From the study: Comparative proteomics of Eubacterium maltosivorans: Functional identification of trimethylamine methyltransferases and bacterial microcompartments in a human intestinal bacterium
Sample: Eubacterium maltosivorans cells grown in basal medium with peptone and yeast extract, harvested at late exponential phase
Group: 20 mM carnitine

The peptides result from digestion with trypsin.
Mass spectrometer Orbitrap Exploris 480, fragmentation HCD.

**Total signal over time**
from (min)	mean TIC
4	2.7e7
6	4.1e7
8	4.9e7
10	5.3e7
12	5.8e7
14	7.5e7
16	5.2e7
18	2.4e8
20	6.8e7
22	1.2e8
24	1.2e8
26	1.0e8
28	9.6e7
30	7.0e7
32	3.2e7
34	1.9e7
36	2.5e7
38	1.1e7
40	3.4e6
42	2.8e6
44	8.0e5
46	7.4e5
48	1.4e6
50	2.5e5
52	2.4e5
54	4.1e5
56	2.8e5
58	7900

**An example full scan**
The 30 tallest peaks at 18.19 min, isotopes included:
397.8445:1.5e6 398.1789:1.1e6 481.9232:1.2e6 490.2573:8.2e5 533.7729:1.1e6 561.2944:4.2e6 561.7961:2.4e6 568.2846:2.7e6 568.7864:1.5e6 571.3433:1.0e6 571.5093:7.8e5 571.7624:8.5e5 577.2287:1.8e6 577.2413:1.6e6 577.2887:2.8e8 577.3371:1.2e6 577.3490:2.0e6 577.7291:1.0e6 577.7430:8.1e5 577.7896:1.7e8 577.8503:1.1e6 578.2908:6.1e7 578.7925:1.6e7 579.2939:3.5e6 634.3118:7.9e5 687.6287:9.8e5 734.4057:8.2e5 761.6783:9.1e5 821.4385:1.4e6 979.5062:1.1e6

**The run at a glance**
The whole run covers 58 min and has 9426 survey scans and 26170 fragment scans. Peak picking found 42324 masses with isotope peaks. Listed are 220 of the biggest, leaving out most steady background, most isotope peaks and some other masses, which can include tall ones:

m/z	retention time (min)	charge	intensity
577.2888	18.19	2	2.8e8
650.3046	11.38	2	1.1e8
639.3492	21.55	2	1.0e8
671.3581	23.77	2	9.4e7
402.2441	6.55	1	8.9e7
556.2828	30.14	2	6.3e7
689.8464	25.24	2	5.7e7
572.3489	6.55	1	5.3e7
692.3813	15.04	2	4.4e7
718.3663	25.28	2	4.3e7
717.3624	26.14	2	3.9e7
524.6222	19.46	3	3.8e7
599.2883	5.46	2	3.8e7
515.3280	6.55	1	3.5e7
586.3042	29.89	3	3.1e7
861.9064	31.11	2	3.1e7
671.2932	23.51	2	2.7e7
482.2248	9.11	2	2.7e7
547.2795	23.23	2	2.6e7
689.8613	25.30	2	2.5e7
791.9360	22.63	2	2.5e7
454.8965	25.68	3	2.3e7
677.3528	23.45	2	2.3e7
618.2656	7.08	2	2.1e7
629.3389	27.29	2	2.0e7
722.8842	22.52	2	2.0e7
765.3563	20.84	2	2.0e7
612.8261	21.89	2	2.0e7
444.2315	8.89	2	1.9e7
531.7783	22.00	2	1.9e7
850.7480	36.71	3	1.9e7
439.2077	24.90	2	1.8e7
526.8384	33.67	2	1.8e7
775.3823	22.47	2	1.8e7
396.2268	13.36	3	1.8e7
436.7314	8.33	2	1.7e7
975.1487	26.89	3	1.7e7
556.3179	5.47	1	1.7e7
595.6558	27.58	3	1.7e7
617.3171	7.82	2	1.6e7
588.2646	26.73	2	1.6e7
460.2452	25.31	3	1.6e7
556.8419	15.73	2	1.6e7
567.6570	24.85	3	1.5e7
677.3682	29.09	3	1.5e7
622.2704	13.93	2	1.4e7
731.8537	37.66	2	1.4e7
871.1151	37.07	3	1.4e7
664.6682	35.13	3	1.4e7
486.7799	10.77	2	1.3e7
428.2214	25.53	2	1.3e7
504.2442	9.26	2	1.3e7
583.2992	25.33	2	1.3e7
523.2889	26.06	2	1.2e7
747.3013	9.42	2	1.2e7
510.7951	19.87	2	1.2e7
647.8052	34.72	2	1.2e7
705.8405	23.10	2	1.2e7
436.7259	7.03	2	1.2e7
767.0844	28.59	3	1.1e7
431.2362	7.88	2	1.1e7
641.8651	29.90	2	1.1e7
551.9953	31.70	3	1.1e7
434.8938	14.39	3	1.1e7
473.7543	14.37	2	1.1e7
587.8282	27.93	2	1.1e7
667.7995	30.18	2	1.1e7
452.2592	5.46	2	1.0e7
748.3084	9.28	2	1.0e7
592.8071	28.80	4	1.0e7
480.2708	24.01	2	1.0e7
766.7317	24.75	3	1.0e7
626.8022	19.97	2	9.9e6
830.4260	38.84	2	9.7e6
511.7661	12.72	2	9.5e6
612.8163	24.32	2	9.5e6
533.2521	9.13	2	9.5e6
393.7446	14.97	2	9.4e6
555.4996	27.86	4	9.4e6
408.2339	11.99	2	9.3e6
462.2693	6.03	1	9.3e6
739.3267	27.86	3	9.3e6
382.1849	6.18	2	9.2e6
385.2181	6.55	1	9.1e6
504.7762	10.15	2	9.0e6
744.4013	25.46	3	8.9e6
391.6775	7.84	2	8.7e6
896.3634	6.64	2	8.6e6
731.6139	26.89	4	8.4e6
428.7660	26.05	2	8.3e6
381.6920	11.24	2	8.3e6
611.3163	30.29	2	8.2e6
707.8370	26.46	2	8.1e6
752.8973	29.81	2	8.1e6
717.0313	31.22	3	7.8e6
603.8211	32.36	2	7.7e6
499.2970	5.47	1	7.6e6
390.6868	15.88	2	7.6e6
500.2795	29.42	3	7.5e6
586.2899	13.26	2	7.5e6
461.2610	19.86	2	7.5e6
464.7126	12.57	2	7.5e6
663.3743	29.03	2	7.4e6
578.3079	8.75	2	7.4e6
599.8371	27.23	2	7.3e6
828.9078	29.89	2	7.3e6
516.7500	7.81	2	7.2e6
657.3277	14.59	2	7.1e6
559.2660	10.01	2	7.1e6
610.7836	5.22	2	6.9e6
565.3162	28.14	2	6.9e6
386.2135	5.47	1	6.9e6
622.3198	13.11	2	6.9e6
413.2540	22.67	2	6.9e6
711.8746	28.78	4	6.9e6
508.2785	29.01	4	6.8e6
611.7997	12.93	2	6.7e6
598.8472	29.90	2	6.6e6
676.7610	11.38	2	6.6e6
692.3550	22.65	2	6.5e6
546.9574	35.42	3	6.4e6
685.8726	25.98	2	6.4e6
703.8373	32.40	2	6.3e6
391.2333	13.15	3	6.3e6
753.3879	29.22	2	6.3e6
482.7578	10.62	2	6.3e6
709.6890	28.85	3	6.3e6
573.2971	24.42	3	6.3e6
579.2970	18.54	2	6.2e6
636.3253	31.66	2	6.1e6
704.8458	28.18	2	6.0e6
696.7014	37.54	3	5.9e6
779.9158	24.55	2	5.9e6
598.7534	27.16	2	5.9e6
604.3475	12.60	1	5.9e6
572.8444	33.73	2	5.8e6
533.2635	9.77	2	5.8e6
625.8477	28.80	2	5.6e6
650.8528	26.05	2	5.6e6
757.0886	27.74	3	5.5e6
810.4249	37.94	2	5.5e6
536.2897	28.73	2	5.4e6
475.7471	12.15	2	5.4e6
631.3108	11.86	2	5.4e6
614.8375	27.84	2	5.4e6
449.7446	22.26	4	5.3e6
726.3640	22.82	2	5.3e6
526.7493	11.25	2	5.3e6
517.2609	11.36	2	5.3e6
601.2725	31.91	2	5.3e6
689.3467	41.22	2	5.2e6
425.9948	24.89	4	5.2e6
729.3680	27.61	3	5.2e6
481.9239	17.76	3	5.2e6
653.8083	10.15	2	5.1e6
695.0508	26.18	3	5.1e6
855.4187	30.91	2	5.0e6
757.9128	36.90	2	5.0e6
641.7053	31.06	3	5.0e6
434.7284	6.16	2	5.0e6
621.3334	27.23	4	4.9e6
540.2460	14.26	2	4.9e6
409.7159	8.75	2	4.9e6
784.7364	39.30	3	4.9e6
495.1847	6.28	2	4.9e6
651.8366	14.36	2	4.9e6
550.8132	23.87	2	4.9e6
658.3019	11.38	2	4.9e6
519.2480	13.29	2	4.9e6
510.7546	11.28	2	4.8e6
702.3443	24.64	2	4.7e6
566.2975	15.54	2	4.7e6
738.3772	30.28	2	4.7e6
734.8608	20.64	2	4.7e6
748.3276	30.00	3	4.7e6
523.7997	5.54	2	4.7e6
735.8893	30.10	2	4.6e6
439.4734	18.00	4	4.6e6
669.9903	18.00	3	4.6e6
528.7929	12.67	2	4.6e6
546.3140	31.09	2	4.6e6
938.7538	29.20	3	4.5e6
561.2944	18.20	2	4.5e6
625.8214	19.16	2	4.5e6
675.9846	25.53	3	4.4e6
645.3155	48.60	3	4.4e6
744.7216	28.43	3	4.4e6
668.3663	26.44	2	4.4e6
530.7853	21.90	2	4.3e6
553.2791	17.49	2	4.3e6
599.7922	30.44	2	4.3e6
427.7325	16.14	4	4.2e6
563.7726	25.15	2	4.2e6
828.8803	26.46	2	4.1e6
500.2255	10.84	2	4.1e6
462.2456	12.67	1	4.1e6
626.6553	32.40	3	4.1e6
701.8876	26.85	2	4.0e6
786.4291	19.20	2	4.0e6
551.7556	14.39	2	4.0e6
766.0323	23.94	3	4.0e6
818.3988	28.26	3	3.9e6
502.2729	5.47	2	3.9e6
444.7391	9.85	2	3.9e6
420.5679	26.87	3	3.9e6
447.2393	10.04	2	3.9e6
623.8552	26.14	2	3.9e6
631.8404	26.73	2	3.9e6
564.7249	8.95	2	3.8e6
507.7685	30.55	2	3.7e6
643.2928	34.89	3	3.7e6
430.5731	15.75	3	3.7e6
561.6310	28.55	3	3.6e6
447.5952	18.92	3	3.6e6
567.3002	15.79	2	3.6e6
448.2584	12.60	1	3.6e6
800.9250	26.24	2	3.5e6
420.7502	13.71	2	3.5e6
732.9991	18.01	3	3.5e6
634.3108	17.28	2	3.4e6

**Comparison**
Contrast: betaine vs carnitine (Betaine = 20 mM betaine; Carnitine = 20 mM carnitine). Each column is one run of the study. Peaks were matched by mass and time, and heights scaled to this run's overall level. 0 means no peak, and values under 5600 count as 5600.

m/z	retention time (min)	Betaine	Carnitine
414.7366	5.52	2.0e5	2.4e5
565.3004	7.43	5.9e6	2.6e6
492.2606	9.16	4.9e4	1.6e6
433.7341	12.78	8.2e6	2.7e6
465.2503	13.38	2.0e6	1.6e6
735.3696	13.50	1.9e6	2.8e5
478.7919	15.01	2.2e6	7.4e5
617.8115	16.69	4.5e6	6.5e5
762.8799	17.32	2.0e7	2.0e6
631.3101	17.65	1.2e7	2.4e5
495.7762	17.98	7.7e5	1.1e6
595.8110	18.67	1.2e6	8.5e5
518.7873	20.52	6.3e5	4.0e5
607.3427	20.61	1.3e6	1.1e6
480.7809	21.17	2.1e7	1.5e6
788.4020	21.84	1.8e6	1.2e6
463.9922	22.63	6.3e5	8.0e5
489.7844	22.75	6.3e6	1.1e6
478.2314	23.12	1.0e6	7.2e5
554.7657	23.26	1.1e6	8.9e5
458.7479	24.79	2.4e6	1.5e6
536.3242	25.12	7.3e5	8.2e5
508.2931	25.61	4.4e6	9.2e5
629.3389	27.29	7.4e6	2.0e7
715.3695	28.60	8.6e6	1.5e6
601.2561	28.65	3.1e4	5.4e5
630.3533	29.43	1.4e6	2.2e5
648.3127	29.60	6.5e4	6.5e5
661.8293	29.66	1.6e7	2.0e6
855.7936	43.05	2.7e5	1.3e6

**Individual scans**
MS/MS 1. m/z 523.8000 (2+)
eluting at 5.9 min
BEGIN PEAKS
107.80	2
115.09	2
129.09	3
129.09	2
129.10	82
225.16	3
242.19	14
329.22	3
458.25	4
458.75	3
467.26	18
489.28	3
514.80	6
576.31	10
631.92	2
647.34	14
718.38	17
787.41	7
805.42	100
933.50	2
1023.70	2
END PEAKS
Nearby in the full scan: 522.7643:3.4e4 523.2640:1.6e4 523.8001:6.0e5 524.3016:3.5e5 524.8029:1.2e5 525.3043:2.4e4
Candidate: LKSAASLNSR (confidence 0.99)
Fragment assignments: 225.16 -> b2-NH3, 242.19 -> b2, 329.22 -> b3, 458.25 -> y9-H2O 2+, 458.75 -> y9-NH3 2+, 467.26 -> y9 2+, 489.28 -> y4, 514.80 -> parent-H2O 2+, 576.31 -> y5, 647.34 -> y6, 718.38 -> y7, 787.41 -> y8-H2O, 805.42 -> y8, 933.50 -> y9

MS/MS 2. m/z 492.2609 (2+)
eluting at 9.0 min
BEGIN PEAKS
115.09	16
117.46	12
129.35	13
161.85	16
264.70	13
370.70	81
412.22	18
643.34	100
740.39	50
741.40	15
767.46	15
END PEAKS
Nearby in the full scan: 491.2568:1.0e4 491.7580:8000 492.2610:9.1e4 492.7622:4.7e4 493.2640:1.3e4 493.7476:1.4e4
Candidate: AATPPIEER (confidence 0.90)
Fragment assignments: 115.09 -> a2, 370.70 -> y6 2+, 412.22 -> y7-H2O 2+, 643.34 -> y5, 740.39 -> y6

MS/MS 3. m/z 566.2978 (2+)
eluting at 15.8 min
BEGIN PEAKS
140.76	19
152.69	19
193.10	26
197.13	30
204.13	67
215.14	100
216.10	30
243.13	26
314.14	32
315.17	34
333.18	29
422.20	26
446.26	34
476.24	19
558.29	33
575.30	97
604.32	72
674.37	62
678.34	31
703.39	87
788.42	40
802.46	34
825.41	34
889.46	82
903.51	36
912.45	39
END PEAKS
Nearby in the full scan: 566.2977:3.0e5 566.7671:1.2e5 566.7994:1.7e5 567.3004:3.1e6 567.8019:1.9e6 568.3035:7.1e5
Candidate: ELTNVELEGK (confidence 0.99)
Fragment assignments: 204.13 -> y2, 215.14 -> a2, 216.10 -> internal TN, 243.13 -> b2, 315.17 -> y3-H2O, 333.18 -> y3, 446.26 -> y4, 575.30 -> y5, 674.37 -> y6, 788.42 -> y7, 889.46 -> y8

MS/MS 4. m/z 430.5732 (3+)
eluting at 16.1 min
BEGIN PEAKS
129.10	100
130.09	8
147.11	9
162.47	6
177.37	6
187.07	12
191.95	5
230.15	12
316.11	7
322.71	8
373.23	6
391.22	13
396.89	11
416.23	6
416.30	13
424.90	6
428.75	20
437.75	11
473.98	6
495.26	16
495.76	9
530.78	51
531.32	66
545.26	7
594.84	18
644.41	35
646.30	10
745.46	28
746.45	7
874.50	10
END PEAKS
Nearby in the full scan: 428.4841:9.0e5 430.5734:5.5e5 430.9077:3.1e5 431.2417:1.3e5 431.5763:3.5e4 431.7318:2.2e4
Candidate: TKADETIDRLK (confidence 0.99)
Fragment assignments: 129.10 -> y1-H2O, 130.09 -> y1-NH3, 147.11 -> y1, 187.07 -> internal AD, 230.15 -> b2, 316.11 -> internal ADE, 322.71 -> y5 2+, 373.23 -> y6 2+, 416.30 -> y3, 424.90 -> parent-NH3 3+, 428.75 -> y7-H2O 2+, 437.75 -> y7 2+, 495.26 -> y8 2+, 530.78 -> y9 2+, 531.32 -> y4, 545.26 -> b5, 594.84 -> y10 2+, 644.41 -> y5, 646.30 -> b6, 745.46 -> y6, 874.50 -> y7

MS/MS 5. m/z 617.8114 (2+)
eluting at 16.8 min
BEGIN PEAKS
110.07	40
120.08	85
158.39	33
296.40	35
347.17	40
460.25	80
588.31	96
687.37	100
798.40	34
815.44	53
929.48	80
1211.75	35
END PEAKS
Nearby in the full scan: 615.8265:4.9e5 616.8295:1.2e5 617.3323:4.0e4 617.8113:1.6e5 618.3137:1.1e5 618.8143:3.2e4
Candidate: FGTNQVQLGDR (confidence 0.99)
Fragment assignments: 120.08 -> immonium F, 347.17 -> y3, 460.25 -> y4, 588.31 -> y5, 687.37 -> y6, 798.40 -> y7-NH3, 815.44 -> y7, 929.48 -> y8

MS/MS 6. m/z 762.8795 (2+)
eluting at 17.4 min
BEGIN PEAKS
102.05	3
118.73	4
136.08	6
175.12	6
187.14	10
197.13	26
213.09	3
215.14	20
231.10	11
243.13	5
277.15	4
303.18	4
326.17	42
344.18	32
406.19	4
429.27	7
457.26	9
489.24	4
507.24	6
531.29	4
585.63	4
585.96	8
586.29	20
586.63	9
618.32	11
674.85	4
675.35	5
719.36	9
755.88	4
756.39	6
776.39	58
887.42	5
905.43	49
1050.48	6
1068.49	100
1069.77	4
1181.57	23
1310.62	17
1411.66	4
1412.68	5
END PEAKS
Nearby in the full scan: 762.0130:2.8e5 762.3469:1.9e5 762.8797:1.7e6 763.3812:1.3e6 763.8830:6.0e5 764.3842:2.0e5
Candidate: ITEIYEGTSEVQR (confidence 0.99)
Fragment assignments: 102.05 -> immonium E, 136.08 -> immonium Y, 175.12 -> y1, 187.14 -> a2, 197.13 -> b2-H2O, 213.09 -> internal TE-H2O, 215.14 -> b2, 231.10 -> internal TE, 243.13 -> internal EI, 277.15 -> internal IY, 303.18 -> y2, 326.17 -> b3-H2O, 344.18 -> b3, 406.19 -> internal EIY, 429.27 -> a4, 457.26 -> b4, 507.24 -> internal TEIY, 531.29 -> y4, 618.32 -> y5, 719.36 -> y6, 776.39 -> y7, 887.42 -> y8-H2O, 905.43 -> y8, 1050.48 -> y9-H2O, 1068.49 -> y9, 1181.57 -> y10, 1310.62 -> y11, 1411.66 -> y12

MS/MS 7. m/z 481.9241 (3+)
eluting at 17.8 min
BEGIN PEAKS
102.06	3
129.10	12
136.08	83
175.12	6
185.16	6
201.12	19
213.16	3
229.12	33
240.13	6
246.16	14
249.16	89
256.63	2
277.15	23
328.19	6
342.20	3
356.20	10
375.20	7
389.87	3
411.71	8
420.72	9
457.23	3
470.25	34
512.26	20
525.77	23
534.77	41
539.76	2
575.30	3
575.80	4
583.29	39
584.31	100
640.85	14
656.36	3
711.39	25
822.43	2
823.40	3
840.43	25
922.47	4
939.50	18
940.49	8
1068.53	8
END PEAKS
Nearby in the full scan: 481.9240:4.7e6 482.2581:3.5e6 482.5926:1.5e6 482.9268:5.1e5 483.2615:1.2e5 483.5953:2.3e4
Candidate: YIVEVEKAHEAR (confidence 0.99)
Fragment assignments: 102.06 -> immonium E, 136.08 -> immonium Y, 175.12 -> y1, 185.16 -> internal IV-CO, 201.12 -> internal VE-CO, 213.16 -> internal IV, 229.12 -> internal VE, 246.16 -> y2, 249.16 -> a2, 256.63 -> y4 2+, 277.15 -> b2, 328.19 -> internal VEV, 342.20 -> internal IVE, 356.20 -> y6 2+, 375.20 -> y3, 389.87 -> y10 3+, 411.71 -> y7-H2O 2+, 420.72 -> y7 2+, 457.23 -> internal VEVE, 470.25 -> y8 2+, 512.26 -> y4, 525.77 -> y9-H2O 2+, 534.77 -> y9 2+, 575.30 -> y10-H2O 2+, 575.80 -> y10-NH3 2+, 583.29 -> y5, 584.31 -> y10 2+, 640.85 -> y11 2+, 711.39 -> y6, 840.43 -> y7, 922.47 -> y8-NH3, 939.50 -> y8, 1068.53 -> y9

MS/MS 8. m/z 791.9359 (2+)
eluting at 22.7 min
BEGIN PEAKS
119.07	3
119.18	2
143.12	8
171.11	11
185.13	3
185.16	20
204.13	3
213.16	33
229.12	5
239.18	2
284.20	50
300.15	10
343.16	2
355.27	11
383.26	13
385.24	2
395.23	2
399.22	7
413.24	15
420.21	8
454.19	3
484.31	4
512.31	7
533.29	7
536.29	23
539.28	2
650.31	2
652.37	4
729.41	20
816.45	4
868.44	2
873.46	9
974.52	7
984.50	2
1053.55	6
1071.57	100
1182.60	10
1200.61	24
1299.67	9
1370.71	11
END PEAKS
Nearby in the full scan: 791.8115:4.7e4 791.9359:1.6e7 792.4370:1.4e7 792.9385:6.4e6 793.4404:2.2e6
Candidate: VIAVEPTGSPVLSEGK (confidence 0.99)
Fragment assignments: 143.12 -> internal AV-CO, 171.11 -> internal AV, 185.13 -> internal IA, 185.16 -> a2, 204.13 -> y2, 213.16 -> b2, 229.12 -> internal VE, 284.20 -> b3, 300.15 -> internal AVE, 355.27 -> a4, 383.26 -> b4, 413.24 -> internal IAVE, 420.21 -> y4, 484.31 -> a5, 512.31 -> b5, 533.29 -> y5, 536.29 -> y11 2+, 539.28 -> internal PTGSPV, 729.41 -> y7, 816.45 -> y8, 873.46 -> y9, 974.52 -> y10, 1053.55 -> y11-H2O, 1071.57 -> y11, 1182.60 -> y12-H2O, 1200.61 -> y12, 1299.67 -> y13, 1370.71 -> y14

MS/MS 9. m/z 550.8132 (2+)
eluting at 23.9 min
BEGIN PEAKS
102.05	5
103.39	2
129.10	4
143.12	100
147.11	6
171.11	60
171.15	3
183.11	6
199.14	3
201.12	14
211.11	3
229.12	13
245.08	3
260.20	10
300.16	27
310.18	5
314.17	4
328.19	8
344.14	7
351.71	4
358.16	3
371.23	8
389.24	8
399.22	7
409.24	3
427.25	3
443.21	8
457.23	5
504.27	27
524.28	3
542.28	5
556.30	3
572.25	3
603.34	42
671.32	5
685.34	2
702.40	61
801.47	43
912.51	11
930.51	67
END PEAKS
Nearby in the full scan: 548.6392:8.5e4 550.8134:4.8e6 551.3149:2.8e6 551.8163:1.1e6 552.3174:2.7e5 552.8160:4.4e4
Candidate: AVEVVVDELK (confidence 0.99)
Fragment assignments: 102.05 -> immonium E, 129.10 -> y1-H2O, 143.12 -> a2, 147.11 -> y1, 171.11 -> b2, 171.15 -> internal VV-CO, 199.14 -> internal VV, 201.12 -> internal VE-CO, 211.11 -> internal VE-H2O, 229.12 -> internal VE, 245.08 -> internal DE, 260.20 -> y2, 300.16 -> b3, 310.18 -> internal VEV-H2O, 314.17 -> internal VVD, 328.19 -> internal VEV, 344.14 -> internal VDE, 351.71 -> y6 2+, 358.16 -> internal DEL, 371.23 -> y3-H2O, 389.24 -> y3, 399.22 -> b4, 427.25 -> internal VEVV, 443.21 -> internal VVDE, 457.23 -> internal VDEL, 504.27 -> y4, 603.34 -> y5, 702.40 -> y6, 801.47 -> y7, 912.51 -> y8-H2O, 930.51 -> y8

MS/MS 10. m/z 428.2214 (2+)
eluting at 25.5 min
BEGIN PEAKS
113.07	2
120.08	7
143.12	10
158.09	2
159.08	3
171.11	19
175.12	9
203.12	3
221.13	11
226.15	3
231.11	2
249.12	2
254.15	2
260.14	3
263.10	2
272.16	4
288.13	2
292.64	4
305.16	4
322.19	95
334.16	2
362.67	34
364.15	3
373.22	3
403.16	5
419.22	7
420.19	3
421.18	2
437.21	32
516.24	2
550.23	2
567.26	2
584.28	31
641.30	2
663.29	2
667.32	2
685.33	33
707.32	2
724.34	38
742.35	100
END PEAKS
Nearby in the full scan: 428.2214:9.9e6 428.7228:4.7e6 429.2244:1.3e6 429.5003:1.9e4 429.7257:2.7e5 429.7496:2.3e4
Candidate: LGTFDFR (confidence 0.99)
Fragment assignments: 120.08 -> immonium F, 143.12 -> a2, 158.09 -> y1-NH3, 159.08 -> internal GT, 171.11 -> b2, 175.12 -> y1, 221.13 -> internal TF-CO, 231.11 -> internal TF-H2O, 249.12 -> internal TF, 254.15 -> b3-H2O, 263.10 -> internal FD, 272.16 -> b3, 292.64 -> y4 2+, 305.16 -> y2-NH3, 322.19 -> y2, 334.16 -> y5-H2O 2+, 362.67 -> y6-H2O 2+, 364.15 -> internal TFD, 419.22 -> parent-H2O 2+, 420.19 -> y3-NH3, 437.21 -> y3, 516.24 -> b5-H2O, 567.26 -> y4-NH3, 584.28 -> y4, 667.32 -> y5-H2O, 685.33 -> y5, 724.34 -> y6-H2O, 742.35 -> y6

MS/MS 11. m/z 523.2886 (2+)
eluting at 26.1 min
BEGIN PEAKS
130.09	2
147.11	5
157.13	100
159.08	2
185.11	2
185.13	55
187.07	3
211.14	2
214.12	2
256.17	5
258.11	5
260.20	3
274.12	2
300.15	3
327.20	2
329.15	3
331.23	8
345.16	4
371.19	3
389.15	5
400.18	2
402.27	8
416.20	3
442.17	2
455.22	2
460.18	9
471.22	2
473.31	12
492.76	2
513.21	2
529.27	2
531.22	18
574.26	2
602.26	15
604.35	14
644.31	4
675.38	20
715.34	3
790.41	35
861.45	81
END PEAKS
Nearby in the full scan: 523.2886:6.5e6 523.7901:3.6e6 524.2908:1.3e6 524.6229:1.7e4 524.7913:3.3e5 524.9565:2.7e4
Candidate: ALADAMAAAIK (confidence 0.99)
Fragment assignments: 130.09 -> y1-NH3, 147.11 -> y1, 157.13 -> a2, 159.08 -> internal AD-CO, 185.13 -> b2, 187.07 -> internal AD, 214.12 -> internal AAA, 256.17 -> b3, 258.11 -> internal ADA, 260.20 -> y2, 274.12 -> internal AMA, 300.15 -> internal LAD, 327.20 -> internal AAAI, 331.23 -> y3, 345.16 -> internal AMAA, 371.19 -> b4, 389.15 -> internal ADAM, 402.27 -> y4, 473.31 -> y5, 604.35 -> y6, 644.31 -> b7, 675.38 -> y7, 715.34 -> b8, 790.41 -> y8, 861.45 -> y9

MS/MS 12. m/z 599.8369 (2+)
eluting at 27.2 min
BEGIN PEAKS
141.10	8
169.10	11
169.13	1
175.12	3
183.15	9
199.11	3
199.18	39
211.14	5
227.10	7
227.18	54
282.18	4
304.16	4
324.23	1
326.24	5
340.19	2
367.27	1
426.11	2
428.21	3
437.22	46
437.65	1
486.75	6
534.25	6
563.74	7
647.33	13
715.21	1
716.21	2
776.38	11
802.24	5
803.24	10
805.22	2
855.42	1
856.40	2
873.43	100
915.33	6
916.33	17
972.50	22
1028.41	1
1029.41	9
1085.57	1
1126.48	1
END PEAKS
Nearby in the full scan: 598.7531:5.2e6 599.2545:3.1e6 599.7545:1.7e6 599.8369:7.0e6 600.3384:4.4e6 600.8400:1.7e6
Candidate: LIVPELTEER (confidence 0.99)
Fragment assignments: 175.12 -> y1, 199.11 -> internal PE-CO, 199.18 -> a2, 227.10 -> internal PE, 227.18 -> b2, 304.16 -> y2, 326.24 -> b3, 340.19 -> internal PEL, 428.21 -> y7-H2O 2+, 437.22 -> y7 2+, 486.75 -> y8 2+, 534.25 -> y4, 647.33 -> y5, 776.38 -> y6, 855.42 -> y7-H2O, 856.40 -> y7-NH3, 873.43 -> y7, 972.50 -> y8, 1085.57 -> y9

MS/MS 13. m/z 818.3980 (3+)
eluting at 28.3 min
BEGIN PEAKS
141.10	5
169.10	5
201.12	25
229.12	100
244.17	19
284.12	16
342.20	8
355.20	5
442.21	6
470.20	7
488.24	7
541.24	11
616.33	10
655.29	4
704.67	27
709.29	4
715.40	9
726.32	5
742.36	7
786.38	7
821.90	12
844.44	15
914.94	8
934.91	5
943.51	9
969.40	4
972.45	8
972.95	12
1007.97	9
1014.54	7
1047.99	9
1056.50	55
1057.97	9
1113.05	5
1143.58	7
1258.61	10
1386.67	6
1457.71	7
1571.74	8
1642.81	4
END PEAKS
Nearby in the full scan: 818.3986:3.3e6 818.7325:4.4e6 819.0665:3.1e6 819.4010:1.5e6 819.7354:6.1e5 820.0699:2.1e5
Candidate: VEIPADWANAQDEAVEVKDEPK (confidence 0.99)
Fragment assignments: 141.10 -> internal PA-CO, 169.10 -> internal PA, 201.12 -> a2, 229.12 -> b2, 244.17 -> y2, 284.12 -> internal PAD, 342.20 -> b3, 355.20 -> y3-H2O, 470.20 -> internal PADW, 488.24 -> y4, 541.24 -> internal PADWA, 616.33 -> y5, 655.29 -> internal PADWAN, 704.67 -> y19 3+, 715.40 -> y6, 742.36 -> y20 3+, 786.38 -> y14 2+, 821.90 -> y15 2+, 844.44 -> y7, 914.94 -> y16 2+, 943.51 -> y8, 972.45 -> y17 2+, 972.95 -> y17 2+ isotope, 1007.97 -> y18 2+, 1014.54 -> y9, 1047.99 -> y19-NH3 2+, 1056.50 -> y19 2+, 1113.05 -> y20 2+, 1143.58 -> y10, 1258.61 -> y11, 1386.67 -> y12, 1457.71 -> y13, 1571.74 -> y14, 1642.81 -> y15

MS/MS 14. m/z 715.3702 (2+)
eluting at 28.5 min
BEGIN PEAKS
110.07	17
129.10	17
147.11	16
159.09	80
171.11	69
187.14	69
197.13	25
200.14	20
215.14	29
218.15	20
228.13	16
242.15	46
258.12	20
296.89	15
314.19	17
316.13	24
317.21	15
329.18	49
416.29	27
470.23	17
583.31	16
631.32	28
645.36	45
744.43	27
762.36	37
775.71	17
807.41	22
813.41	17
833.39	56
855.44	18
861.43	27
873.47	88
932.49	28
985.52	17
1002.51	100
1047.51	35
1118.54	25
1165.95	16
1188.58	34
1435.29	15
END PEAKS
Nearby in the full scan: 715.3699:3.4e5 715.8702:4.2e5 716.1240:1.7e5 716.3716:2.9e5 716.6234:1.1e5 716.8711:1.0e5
Candidate: LGAWEEVNDVVAK (confidence 0.99)
Fragment assignments: 129.10 -> y1-H2O, 147.11 -> y1, 159.09 -> immonium W, 171.11 -> b2, 200.14 -> y2-H2O, 218.15 -> y2, 242.15 -> b3, 258.12 -> internal AW, 316.13 -> internal WE, 317.21 -> y3, 416.29 -> y4, 645.36 -> y6, 744.43 -> y7, 855.44 -> y8-H2O, 873.47 -> y8, 1002.51 -> y9, 1188.58 -> y10

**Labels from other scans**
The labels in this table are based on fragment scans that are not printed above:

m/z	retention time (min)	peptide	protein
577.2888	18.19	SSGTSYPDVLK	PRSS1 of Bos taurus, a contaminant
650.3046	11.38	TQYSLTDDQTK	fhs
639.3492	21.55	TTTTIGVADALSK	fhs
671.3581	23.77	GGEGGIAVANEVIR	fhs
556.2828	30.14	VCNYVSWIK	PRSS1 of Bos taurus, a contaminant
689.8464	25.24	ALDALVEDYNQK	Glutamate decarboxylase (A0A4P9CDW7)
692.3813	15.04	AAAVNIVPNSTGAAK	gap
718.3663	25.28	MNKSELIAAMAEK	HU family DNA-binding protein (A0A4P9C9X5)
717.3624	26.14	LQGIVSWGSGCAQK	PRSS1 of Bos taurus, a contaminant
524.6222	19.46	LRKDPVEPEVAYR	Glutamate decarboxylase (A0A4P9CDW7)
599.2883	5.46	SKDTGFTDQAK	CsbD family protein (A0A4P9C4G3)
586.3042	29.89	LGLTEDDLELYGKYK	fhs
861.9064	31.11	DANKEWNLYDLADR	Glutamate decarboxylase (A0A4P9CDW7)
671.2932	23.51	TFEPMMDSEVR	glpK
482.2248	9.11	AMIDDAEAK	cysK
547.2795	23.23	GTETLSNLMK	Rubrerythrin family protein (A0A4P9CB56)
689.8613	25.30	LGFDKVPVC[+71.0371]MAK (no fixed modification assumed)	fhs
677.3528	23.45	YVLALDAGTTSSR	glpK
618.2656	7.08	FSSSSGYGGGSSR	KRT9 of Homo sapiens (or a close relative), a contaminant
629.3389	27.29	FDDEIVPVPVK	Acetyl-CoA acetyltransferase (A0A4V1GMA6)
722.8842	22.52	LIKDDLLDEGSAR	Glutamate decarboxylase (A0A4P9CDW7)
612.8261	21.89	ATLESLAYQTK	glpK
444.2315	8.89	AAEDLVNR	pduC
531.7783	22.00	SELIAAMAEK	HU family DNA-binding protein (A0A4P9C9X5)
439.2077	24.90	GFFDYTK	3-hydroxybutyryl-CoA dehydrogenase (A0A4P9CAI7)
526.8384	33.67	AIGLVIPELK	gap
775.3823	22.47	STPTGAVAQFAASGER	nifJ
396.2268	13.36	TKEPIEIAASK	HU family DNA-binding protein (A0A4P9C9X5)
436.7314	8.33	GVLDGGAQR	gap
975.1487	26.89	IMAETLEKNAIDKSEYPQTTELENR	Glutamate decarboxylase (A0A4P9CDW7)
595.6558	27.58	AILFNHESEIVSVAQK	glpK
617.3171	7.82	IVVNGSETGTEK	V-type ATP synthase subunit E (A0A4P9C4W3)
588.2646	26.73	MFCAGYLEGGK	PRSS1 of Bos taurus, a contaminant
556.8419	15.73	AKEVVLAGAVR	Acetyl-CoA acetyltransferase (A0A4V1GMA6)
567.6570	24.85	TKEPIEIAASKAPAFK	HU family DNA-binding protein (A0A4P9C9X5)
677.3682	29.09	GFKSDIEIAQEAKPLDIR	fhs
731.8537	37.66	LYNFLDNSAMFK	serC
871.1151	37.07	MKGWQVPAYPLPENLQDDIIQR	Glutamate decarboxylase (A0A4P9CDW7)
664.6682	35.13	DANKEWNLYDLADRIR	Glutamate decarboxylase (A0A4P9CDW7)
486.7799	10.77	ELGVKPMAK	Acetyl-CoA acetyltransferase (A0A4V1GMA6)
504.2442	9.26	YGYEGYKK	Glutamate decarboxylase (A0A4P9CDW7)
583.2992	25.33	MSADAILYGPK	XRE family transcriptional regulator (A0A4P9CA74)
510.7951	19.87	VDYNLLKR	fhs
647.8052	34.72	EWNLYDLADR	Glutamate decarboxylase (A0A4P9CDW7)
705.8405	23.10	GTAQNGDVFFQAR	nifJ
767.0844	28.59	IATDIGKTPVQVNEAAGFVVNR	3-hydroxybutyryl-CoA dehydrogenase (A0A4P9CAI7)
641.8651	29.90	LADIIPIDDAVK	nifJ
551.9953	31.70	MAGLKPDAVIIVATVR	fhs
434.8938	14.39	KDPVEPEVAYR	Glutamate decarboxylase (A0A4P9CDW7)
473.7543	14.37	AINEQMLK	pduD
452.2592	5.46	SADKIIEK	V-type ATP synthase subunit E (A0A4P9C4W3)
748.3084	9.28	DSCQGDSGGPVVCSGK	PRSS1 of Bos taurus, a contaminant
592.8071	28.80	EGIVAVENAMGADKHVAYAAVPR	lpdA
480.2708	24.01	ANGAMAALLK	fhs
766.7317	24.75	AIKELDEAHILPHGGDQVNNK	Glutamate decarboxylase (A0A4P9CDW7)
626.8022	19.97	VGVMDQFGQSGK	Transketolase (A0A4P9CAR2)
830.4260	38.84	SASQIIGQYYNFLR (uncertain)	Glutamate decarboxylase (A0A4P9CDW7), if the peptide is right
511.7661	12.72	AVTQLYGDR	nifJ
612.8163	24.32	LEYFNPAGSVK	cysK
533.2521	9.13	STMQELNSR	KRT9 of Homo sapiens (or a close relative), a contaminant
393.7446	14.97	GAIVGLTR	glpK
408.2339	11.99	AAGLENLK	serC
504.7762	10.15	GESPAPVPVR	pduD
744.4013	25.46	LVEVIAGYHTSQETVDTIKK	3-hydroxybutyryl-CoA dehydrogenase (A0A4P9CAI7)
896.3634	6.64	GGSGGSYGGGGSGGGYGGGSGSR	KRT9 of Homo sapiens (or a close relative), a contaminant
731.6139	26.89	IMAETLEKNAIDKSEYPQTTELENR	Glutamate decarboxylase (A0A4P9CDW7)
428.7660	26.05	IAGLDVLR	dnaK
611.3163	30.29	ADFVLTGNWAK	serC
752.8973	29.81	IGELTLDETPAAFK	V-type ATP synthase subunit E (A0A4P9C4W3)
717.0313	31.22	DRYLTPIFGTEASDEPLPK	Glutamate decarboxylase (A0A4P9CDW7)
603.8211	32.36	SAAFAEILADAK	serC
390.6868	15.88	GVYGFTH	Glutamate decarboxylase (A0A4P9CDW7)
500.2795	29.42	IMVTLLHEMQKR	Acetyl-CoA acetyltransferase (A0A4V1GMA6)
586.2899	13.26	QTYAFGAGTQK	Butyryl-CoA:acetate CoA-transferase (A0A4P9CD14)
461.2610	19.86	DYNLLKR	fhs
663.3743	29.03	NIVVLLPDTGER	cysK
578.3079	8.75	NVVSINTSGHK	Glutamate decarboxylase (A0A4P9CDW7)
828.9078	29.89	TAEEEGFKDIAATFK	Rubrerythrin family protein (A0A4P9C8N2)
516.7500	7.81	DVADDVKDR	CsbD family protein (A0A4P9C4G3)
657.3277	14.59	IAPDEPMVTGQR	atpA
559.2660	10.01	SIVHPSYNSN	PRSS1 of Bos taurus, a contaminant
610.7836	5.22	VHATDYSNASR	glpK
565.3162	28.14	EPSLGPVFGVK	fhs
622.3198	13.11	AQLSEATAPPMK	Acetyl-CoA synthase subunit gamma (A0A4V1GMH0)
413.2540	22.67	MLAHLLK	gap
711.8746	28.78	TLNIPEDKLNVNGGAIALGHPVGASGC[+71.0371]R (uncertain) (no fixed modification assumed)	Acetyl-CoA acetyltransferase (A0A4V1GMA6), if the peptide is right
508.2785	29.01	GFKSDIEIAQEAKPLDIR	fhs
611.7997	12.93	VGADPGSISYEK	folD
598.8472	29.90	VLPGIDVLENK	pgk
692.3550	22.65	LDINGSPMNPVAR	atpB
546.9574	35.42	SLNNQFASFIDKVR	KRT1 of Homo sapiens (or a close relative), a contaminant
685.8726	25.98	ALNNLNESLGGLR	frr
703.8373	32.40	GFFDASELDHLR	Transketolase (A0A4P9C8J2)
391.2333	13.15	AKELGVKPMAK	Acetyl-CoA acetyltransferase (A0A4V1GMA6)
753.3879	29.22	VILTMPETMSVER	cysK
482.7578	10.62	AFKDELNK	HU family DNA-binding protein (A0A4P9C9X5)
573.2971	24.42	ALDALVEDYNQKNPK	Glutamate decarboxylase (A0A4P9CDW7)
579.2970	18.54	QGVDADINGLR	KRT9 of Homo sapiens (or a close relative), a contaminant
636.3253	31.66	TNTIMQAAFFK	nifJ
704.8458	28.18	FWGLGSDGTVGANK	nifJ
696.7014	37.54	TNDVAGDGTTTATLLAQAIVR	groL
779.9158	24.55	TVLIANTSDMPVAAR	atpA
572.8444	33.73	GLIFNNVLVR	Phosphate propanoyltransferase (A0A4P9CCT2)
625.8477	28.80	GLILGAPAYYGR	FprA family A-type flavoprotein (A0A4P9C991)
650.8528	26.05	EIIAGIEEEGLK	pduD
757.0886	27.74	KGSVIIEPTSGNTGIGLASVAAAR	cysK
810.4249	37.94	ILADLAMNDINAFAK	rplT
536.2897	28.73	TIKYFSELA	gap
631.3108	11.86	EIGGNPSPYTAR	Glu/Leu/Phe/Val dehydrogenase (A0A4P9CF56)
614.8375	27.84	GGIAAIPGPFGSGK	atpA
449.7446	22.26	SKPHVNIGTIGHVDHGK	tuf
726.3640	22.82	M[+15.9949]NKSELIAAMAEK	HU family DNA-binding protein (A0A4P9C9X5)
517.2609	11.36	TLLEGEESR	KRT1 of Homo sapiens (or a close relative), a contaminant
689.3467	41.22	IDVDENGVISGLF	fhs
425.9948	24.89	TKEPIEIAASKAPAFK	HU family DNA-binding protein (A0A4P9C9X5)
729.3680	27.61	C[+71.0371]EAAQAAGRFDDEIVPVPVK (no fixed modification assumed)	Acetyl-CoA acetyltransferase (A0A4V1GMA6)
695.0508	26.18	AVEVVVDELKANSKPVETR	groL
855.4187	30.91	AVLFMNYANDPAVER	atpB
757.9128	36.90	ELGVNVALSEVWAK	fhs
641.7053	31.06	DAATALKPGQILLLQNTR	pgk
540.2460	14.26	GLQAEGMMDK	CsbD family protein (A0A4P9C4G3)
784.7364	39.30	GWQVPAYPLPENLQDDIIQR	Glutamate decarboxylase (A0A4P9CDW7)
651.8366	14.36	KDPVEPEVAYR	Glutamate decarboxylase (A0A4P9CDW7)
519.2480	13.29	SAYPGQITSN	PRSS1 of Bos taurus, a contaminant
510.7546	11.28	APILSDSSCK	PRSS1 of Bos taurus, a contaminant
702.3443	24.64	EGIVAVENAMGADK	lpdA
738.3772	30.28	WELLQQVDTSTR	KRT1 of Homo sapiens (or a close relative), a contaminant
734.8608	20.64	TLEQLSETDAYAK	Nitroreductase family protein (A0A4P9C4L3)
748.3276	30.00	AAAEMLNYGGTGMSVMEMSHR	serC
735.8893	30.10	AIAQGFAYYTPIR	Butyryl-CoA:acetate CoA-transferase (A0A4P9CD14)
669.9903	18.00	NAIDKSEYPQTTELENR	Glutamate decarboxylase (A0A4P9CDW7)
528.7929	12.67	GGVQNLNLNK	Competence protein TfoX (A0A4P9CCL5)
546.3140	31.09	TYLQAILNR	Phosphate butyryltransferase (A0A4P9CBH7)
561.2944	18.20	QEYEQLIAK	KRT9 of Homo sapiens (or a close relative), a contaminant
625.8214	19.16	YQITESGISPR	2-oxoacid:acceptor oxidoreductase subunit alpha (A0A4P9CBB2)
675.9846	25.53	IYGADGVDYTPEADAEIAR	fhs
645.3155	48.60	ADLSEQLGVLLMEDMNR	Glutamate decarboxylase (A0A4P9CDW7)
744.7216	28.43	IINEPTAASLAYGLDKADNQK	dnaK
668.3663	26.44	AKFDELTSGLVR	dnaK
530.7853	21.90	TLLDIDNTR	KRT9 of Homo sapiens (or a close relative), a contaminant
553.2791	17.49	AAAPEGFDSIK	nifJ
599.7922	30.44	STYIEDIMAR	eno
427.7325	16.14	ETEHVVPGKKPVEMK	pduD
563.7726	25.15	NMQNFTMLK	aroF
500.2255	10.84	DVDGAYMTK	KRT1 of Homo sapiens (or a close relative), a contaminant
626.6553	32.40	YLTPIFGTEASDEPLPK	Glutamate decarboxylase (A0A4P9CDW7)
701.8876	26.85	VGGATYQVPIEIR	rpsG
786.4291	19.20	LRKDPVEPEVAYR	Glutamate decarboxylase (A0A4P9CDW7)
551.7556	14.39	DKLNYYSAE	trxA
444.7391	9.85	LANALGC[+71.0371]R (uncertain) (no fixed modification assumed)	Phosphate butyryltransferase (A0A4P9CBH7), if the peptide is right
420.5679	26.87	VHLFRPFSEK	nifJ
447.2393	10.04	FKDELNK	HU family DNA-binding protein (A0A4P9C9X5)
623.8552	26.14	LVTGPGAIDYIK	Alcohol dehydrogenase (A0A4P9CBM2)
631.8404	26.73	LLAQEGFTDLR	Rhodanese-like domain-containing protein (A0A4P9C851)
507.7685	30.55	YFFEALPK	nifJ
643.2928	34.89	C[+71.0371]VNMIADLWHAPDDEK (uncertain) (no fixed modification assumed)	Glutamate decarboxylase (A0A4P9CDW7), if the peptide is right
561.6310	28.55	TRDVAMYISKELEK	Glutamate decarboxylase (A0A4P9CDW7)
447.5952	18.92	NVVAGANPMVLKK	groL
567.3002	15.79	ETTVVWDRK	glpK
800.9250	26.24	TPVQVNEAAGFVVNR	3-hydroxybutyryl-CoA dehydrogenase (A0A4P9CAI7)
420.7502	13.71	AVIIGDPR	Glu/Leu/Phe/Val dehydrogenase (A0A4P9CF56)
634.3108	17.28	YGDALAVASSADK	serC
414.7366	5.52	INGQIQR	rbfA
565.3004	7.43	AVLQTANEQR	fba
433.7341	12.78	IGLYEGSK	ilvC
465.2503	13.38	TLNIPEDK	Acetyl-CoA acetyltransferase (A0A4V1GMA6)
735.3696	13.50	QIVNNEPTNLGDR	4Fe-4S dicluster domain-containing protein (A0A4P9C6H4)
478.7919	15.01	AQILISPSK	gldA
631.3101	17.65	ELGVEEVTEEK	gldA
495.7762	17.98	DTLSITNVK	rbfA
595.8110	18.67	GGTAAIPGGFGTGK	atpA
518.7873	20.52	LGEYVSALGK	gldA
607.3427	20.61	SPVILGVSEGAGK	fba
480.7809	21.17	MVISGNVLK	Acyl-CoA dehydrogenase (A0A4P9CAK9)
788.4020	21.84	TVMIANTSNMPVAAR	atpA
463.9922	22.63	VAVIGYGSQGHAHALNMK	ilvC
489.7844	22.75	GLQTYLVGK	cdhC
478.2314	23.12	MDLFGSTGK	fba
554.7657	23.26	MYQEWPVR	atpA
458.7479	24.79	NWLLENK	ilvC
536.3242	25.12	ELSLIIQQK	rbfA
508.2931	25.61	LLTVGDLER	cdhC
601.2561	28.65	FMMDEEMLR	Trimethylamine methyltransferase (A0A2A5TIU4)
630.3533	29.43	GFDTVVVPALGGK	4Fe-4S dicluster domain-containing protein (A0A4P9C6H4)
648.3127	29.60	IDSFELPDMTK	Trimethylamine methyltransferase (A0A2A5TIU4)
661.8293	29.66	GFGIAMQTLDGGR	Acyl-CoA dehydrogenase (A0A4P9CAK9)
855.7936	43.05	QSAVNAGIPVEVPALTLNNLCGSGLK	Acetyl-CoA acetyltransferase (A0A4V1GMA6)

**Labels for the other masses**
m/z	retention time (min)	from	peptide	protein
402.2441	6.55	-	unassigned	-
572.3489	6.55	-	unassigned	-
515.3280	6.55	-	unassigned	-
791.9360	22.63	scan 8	VIAVEPTGSPVLSEGK	cysK
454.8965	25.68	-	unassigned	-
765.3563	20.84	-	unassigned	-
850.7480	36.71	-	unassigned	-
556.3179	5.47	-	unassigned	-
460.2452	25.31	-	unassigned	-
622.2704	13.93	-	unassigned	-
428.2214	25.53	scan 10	LGTFDFR	lpdA
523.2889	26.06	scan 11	ALADAMAAAIK	FprA family A-type flavoprotein (A0A4P9C991)
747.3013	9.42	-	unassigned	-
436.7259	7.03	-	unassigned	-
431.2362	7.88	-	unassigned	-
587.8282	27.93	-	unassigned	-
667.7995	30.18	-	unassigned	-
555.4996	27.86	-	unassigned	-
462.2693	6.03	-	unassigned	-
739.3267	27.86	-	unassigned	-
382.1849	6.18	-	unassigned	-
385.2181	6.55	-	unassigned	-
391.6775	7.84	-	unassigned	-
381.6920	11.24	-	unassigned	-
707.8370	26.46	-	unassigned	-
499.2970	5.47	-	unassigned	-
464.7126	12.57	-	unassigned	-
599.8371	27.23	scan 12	LIVPELTEER	frr
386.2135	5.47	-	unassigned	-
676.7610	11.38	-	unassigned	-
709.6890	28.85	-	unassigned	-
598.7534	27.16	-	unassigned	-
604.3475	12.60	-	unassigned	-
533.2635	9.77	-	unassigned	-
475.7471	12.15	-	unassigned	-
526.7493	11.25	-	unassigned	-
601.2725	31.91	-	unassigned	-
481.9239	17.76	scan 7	YIVEVEKAHEAR	Rubrerythrin family protein (A0A4P9C8N2)
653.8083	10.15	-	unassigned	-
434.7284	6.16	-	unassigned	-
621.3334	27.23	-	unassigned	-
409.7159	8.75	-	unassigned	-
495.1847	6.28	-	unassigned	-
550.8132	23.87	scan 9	AVEVVVDELK	groL
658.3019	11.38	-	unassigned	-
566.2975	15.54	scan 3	ELTNVELEGK	rpmC
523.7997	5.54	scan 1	LKSAASLNSR	PRSS1 of Bos taurus, a contaminant
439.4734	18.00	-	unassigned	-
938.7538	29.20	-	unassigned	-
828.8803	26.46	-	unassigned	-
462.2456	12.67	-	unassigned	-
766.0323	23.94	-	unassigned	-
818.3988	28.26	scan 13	VEIPADWANAQDEAVEVKDEPK	nifJ
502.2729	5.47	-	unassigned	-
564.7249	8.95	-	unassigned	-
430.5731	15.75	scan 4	TKADETIDRLK	YtxH domain-containing protein (A0A4P9C3B5)
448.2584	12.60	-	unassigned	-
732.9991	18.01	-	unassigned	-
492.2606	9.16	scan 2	AATPPIEER	Trimethylamine methyltransferase (A0A2A5TIU4)
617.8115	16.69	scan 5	FGTNQVQLGDR	4Fe-4S dicluster domain-containing protein (A0A4P9C6H4)
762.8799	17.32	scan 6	ITEIYEGTSEVQR	Acyl-CoA dehydrogenase (A0A4P9CAK9)
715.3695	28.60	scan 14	LGAWEEVNDVVAK	cdhC

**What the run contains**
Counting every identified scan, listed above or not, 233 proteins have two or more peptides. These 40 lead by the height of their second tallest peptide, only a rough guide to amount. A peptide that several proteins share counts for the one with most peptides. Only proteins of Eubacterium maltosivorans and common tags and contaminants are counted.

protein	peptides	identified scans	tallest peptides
Formate--tetrahydrofolate ligase (fhs, A0A4P9C900)	35	92	1.1e8 1.0e8 9.4e7
Serine protease 1 (PRSS1, P00760, Bos taurus), a common contaminant	20	66	2.8e8 6.3e7 3.9e7
Glutamate decarboxylase (CPZ25_017700, A0A4P9CDW7)	39	129	5.7e7 3.8e7 3.1e7
Cysteine synthase (cysK, A0A4P9CC48)	18	30	2.7e7 2.5e7 9.5e6
Glycerol kinase (glpK, A0A4P9C9B7)	19	43	2.7e7 2.3e7 2.0e7
Keratin, type I cytoskeletal 9 (KRT9, P35527, Homo sapiens), a common contaminant	14	22	2.5e7 2.1e7 9.5e6
HU family DNA-binding protein (CPZ25_009200, A0A4P9C9X5)	11	62	4.3e7 1.9e7 1.8e7
Glyceraldehyde-3-phosphate dehydrogenase (gap, A0A4P9CD46)	15	32	4.4e7 1.8e7 1.7e7
Acetyl-CoA acetyltransferase (CPZ25_015195, A0A4V1GMA6)	24	66	2.0e7 1.6e7 1.3e7
Pyruvate:ferredoxin oxidoreductase (nifJ, A0A4P9C5U9)	33	66	1.8e7 1.2e7 1.1e7
3-hydroxybutyryl-CoA dehydrogenase (CPZ25_015205, A0A4P9CAI7)	8	14	1.8e7 1.1e7 8.9e6
V-type ATP synthase subunit E (CPZ25_003365, A0A4P9C4W3)	19	40	1.6e7 1.0e7 8.1e6
Dihydrolipoyl dehydrogenase (lpdA, A0A4P9CBA1)	12	20	1.3e7 1.0e7 4.7e6
Phosphoserine aminotransferase (serC, A0A4P9CB50)	18	35	1.4e7 9.3e6 8.2e6
Propanediol dehydratase medium subunit PduD (pduD, A0A4P9C8G2)	10	23	1.1e7 9.0e6 5.6e6
CsbD family protein (CPZ25_002860, A0A4P9C4G3)	11	25	3.8e7 7.2e6 4.9e6
Ribosome-recycling factor (frr, A0A2A5TA57)	5	8	7.3e6 6.4e6 6.3e5
V-type ATP synthase alpha chain (atpA, A0A4P9CF48)	19	36	7.1e6 5.9e6 5.4e6
Chaperonin GroEL (groL, A0A4P9CBZ7)	16	25	7.9e6 5.9e6 5.1e6
FprA family A-type flavoprotein (CPZ25_007960, A0A4P9C991)	8	13	1.2e7 5.6e6 1.8e6
Keratin, type II cytoskeletal 1 (KRT1, P04264, Homo sapiens), a common contaminant	19	32	6.4e6 5.3e6 4.7e6
Rubrerythrin family protein (CPZ25_011190, A0A4P9C8N2)	12	23	7.3e6 5.2e6 3.4e6
V-type ATP synthase beta chain (atpB, A0A4P9C4Y7)	13	24	6.5e6 5.0e6 3.4e6
Phosphoglycerate kinase (pgk, A0A4V1GMC8)	4	6	6.6e6 5.0e6 2.9e6
Butyryl-CoA:acetate CoA-transferase (CPZ25_020360, A0A4P9CD14)	9	17	7.5e6 4.6e6 2.4e6
Chaperone protein DnaK (dnaK, A0A4P9CEY8)	20	28	8.3e6 4.4e6 4.4e6
Phosphate butyryltransferase (CPZ25_017115, A0A4P9CBH7)	12	20	4.6e6 3.9e6 2.6e6
Glu/Leu/Phe/Val dehydrogenase (CPZ25_019405, A0A4P9CF56)	8	19	5.4e6 3.5e6 2.4e6
Propanediol dehydratase large subunit PduC (pduC, A0A4P9C890)	11	17	1.9e7 3.3e6 2.2e6
Large ribosomal subunit protein bL20 (rplT, A0A4P9C512)	4	5	5.5e6 3.3e6 6.2e5
2-oxoglutarate oxidoreductase (CPZ25_019425, A0A4V1GMI4)	5	7	3.2e6 3.2e6 3.7e5
Nitroreductase family protein (CPZ25_002615, A0A4P9C4L3)	7	17	4.7e6 2.8e6 2.0e6
Rubrerythrin family protein (CPZ25_016520, A0A4P9CB56)	6	16	2.6e7 2.8e6 1.7e6
Transketolase (CPZ25_010840, A0A4P9CAR2)	12	16	9.9e6 2.7e6 2.5e6
Acetyl-CoA synthase subunit gamma (CPZ25_018695, A0A4V1GMH0)	8	13	6.9e6 2.7e6 7.1e5
Transketolase (CPZ25_010845, A0A4P9C8J2)	7	13	6.3e6 2.6e6 2.6e6
XRE family transcriptional regulator (CPZ25_014255, A0A4P9CA74)	5	9	1.3e7 2.6e6 2.5e6
Enolase (eno, A0A4P9C965)	8	14	4.3e6 2.4e6 7.8e5
Glutamate dehydrogenase (CPZ25_017985, A0A4P9CEG8)	10	13	2.7e6 2.4e6 1.6e6
Phosphate propanoyltransferase (CPZ25_020025, A0A4P9CCT2)	6	8	5.8e6 2.4e6 1.5e6

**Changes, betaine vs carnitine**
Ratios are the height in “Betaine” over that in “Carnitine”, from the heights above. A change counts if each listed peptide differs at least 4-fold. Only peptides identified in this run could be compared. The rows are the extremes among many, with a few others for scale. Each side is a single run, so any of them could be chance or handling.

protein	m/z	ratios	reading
Acyl-CoA dehydrogenase (CPZ25_015210, A0A4P9CAK9)	762.8799, 661.8293, 480.7809	10, 8, 14	higher in Betaine
4Fe-4S dicluster domain-containing protein (CPZ25_006590, A0A4P9C6H4)	617.8115, 735.3696, 630.3533	6.9, 6.8, 6.4	higher in Betaine
CO-methylating acetyl-CoA synthase (cdhC, A0A4P9CC37)	715.3695, 489.7844, 508.2931	5.7, 5.7, 4.8	higher in Betaine
Glycerol dehydrogenase (gldA, A0A4P9CCR6)	478.7919, 518.7873, 631.3101	3, 1.6, 50	no clear change
Ketol-acid reductoisomerase (NADP(+)) (ilvC, A0A4P9C686)	433.7341, 458.7479, 463.9922	3, 1.6, 0.79	no clear change
V-type ATP synthase alpha chain (atpA, A0A4P9C5I3)	788.4020, 554.7657, 595.8110	1.5, 1.2, 1.4	no clear change
Fructose-1,6-bisphosphate aldolase, class II (fba, A0A4P9CD99)	565.3004, 607.3427, 478.2314	2.3, 1.2, 1.4	no clear change
Ribosome-binding factor A (rbfA, A0A2A5T9X4)	495.7762, 536.3242, 414.7366	0.7, 0.89, 0.83	no clear change
Acetyl-CoA acetyltransferase (CPZ25_015195, A0A4V1GMA6)	629.3389, 465.2503, 855.7936	0.37, 1.2, 0.21	no clear change
Trimethylamine methyltransferase (CPZ25_014175, A0A2A5TIU4)	492.2606, 648.3127, 601.2561	0.031, 0.1, 0.057	lower in Betaine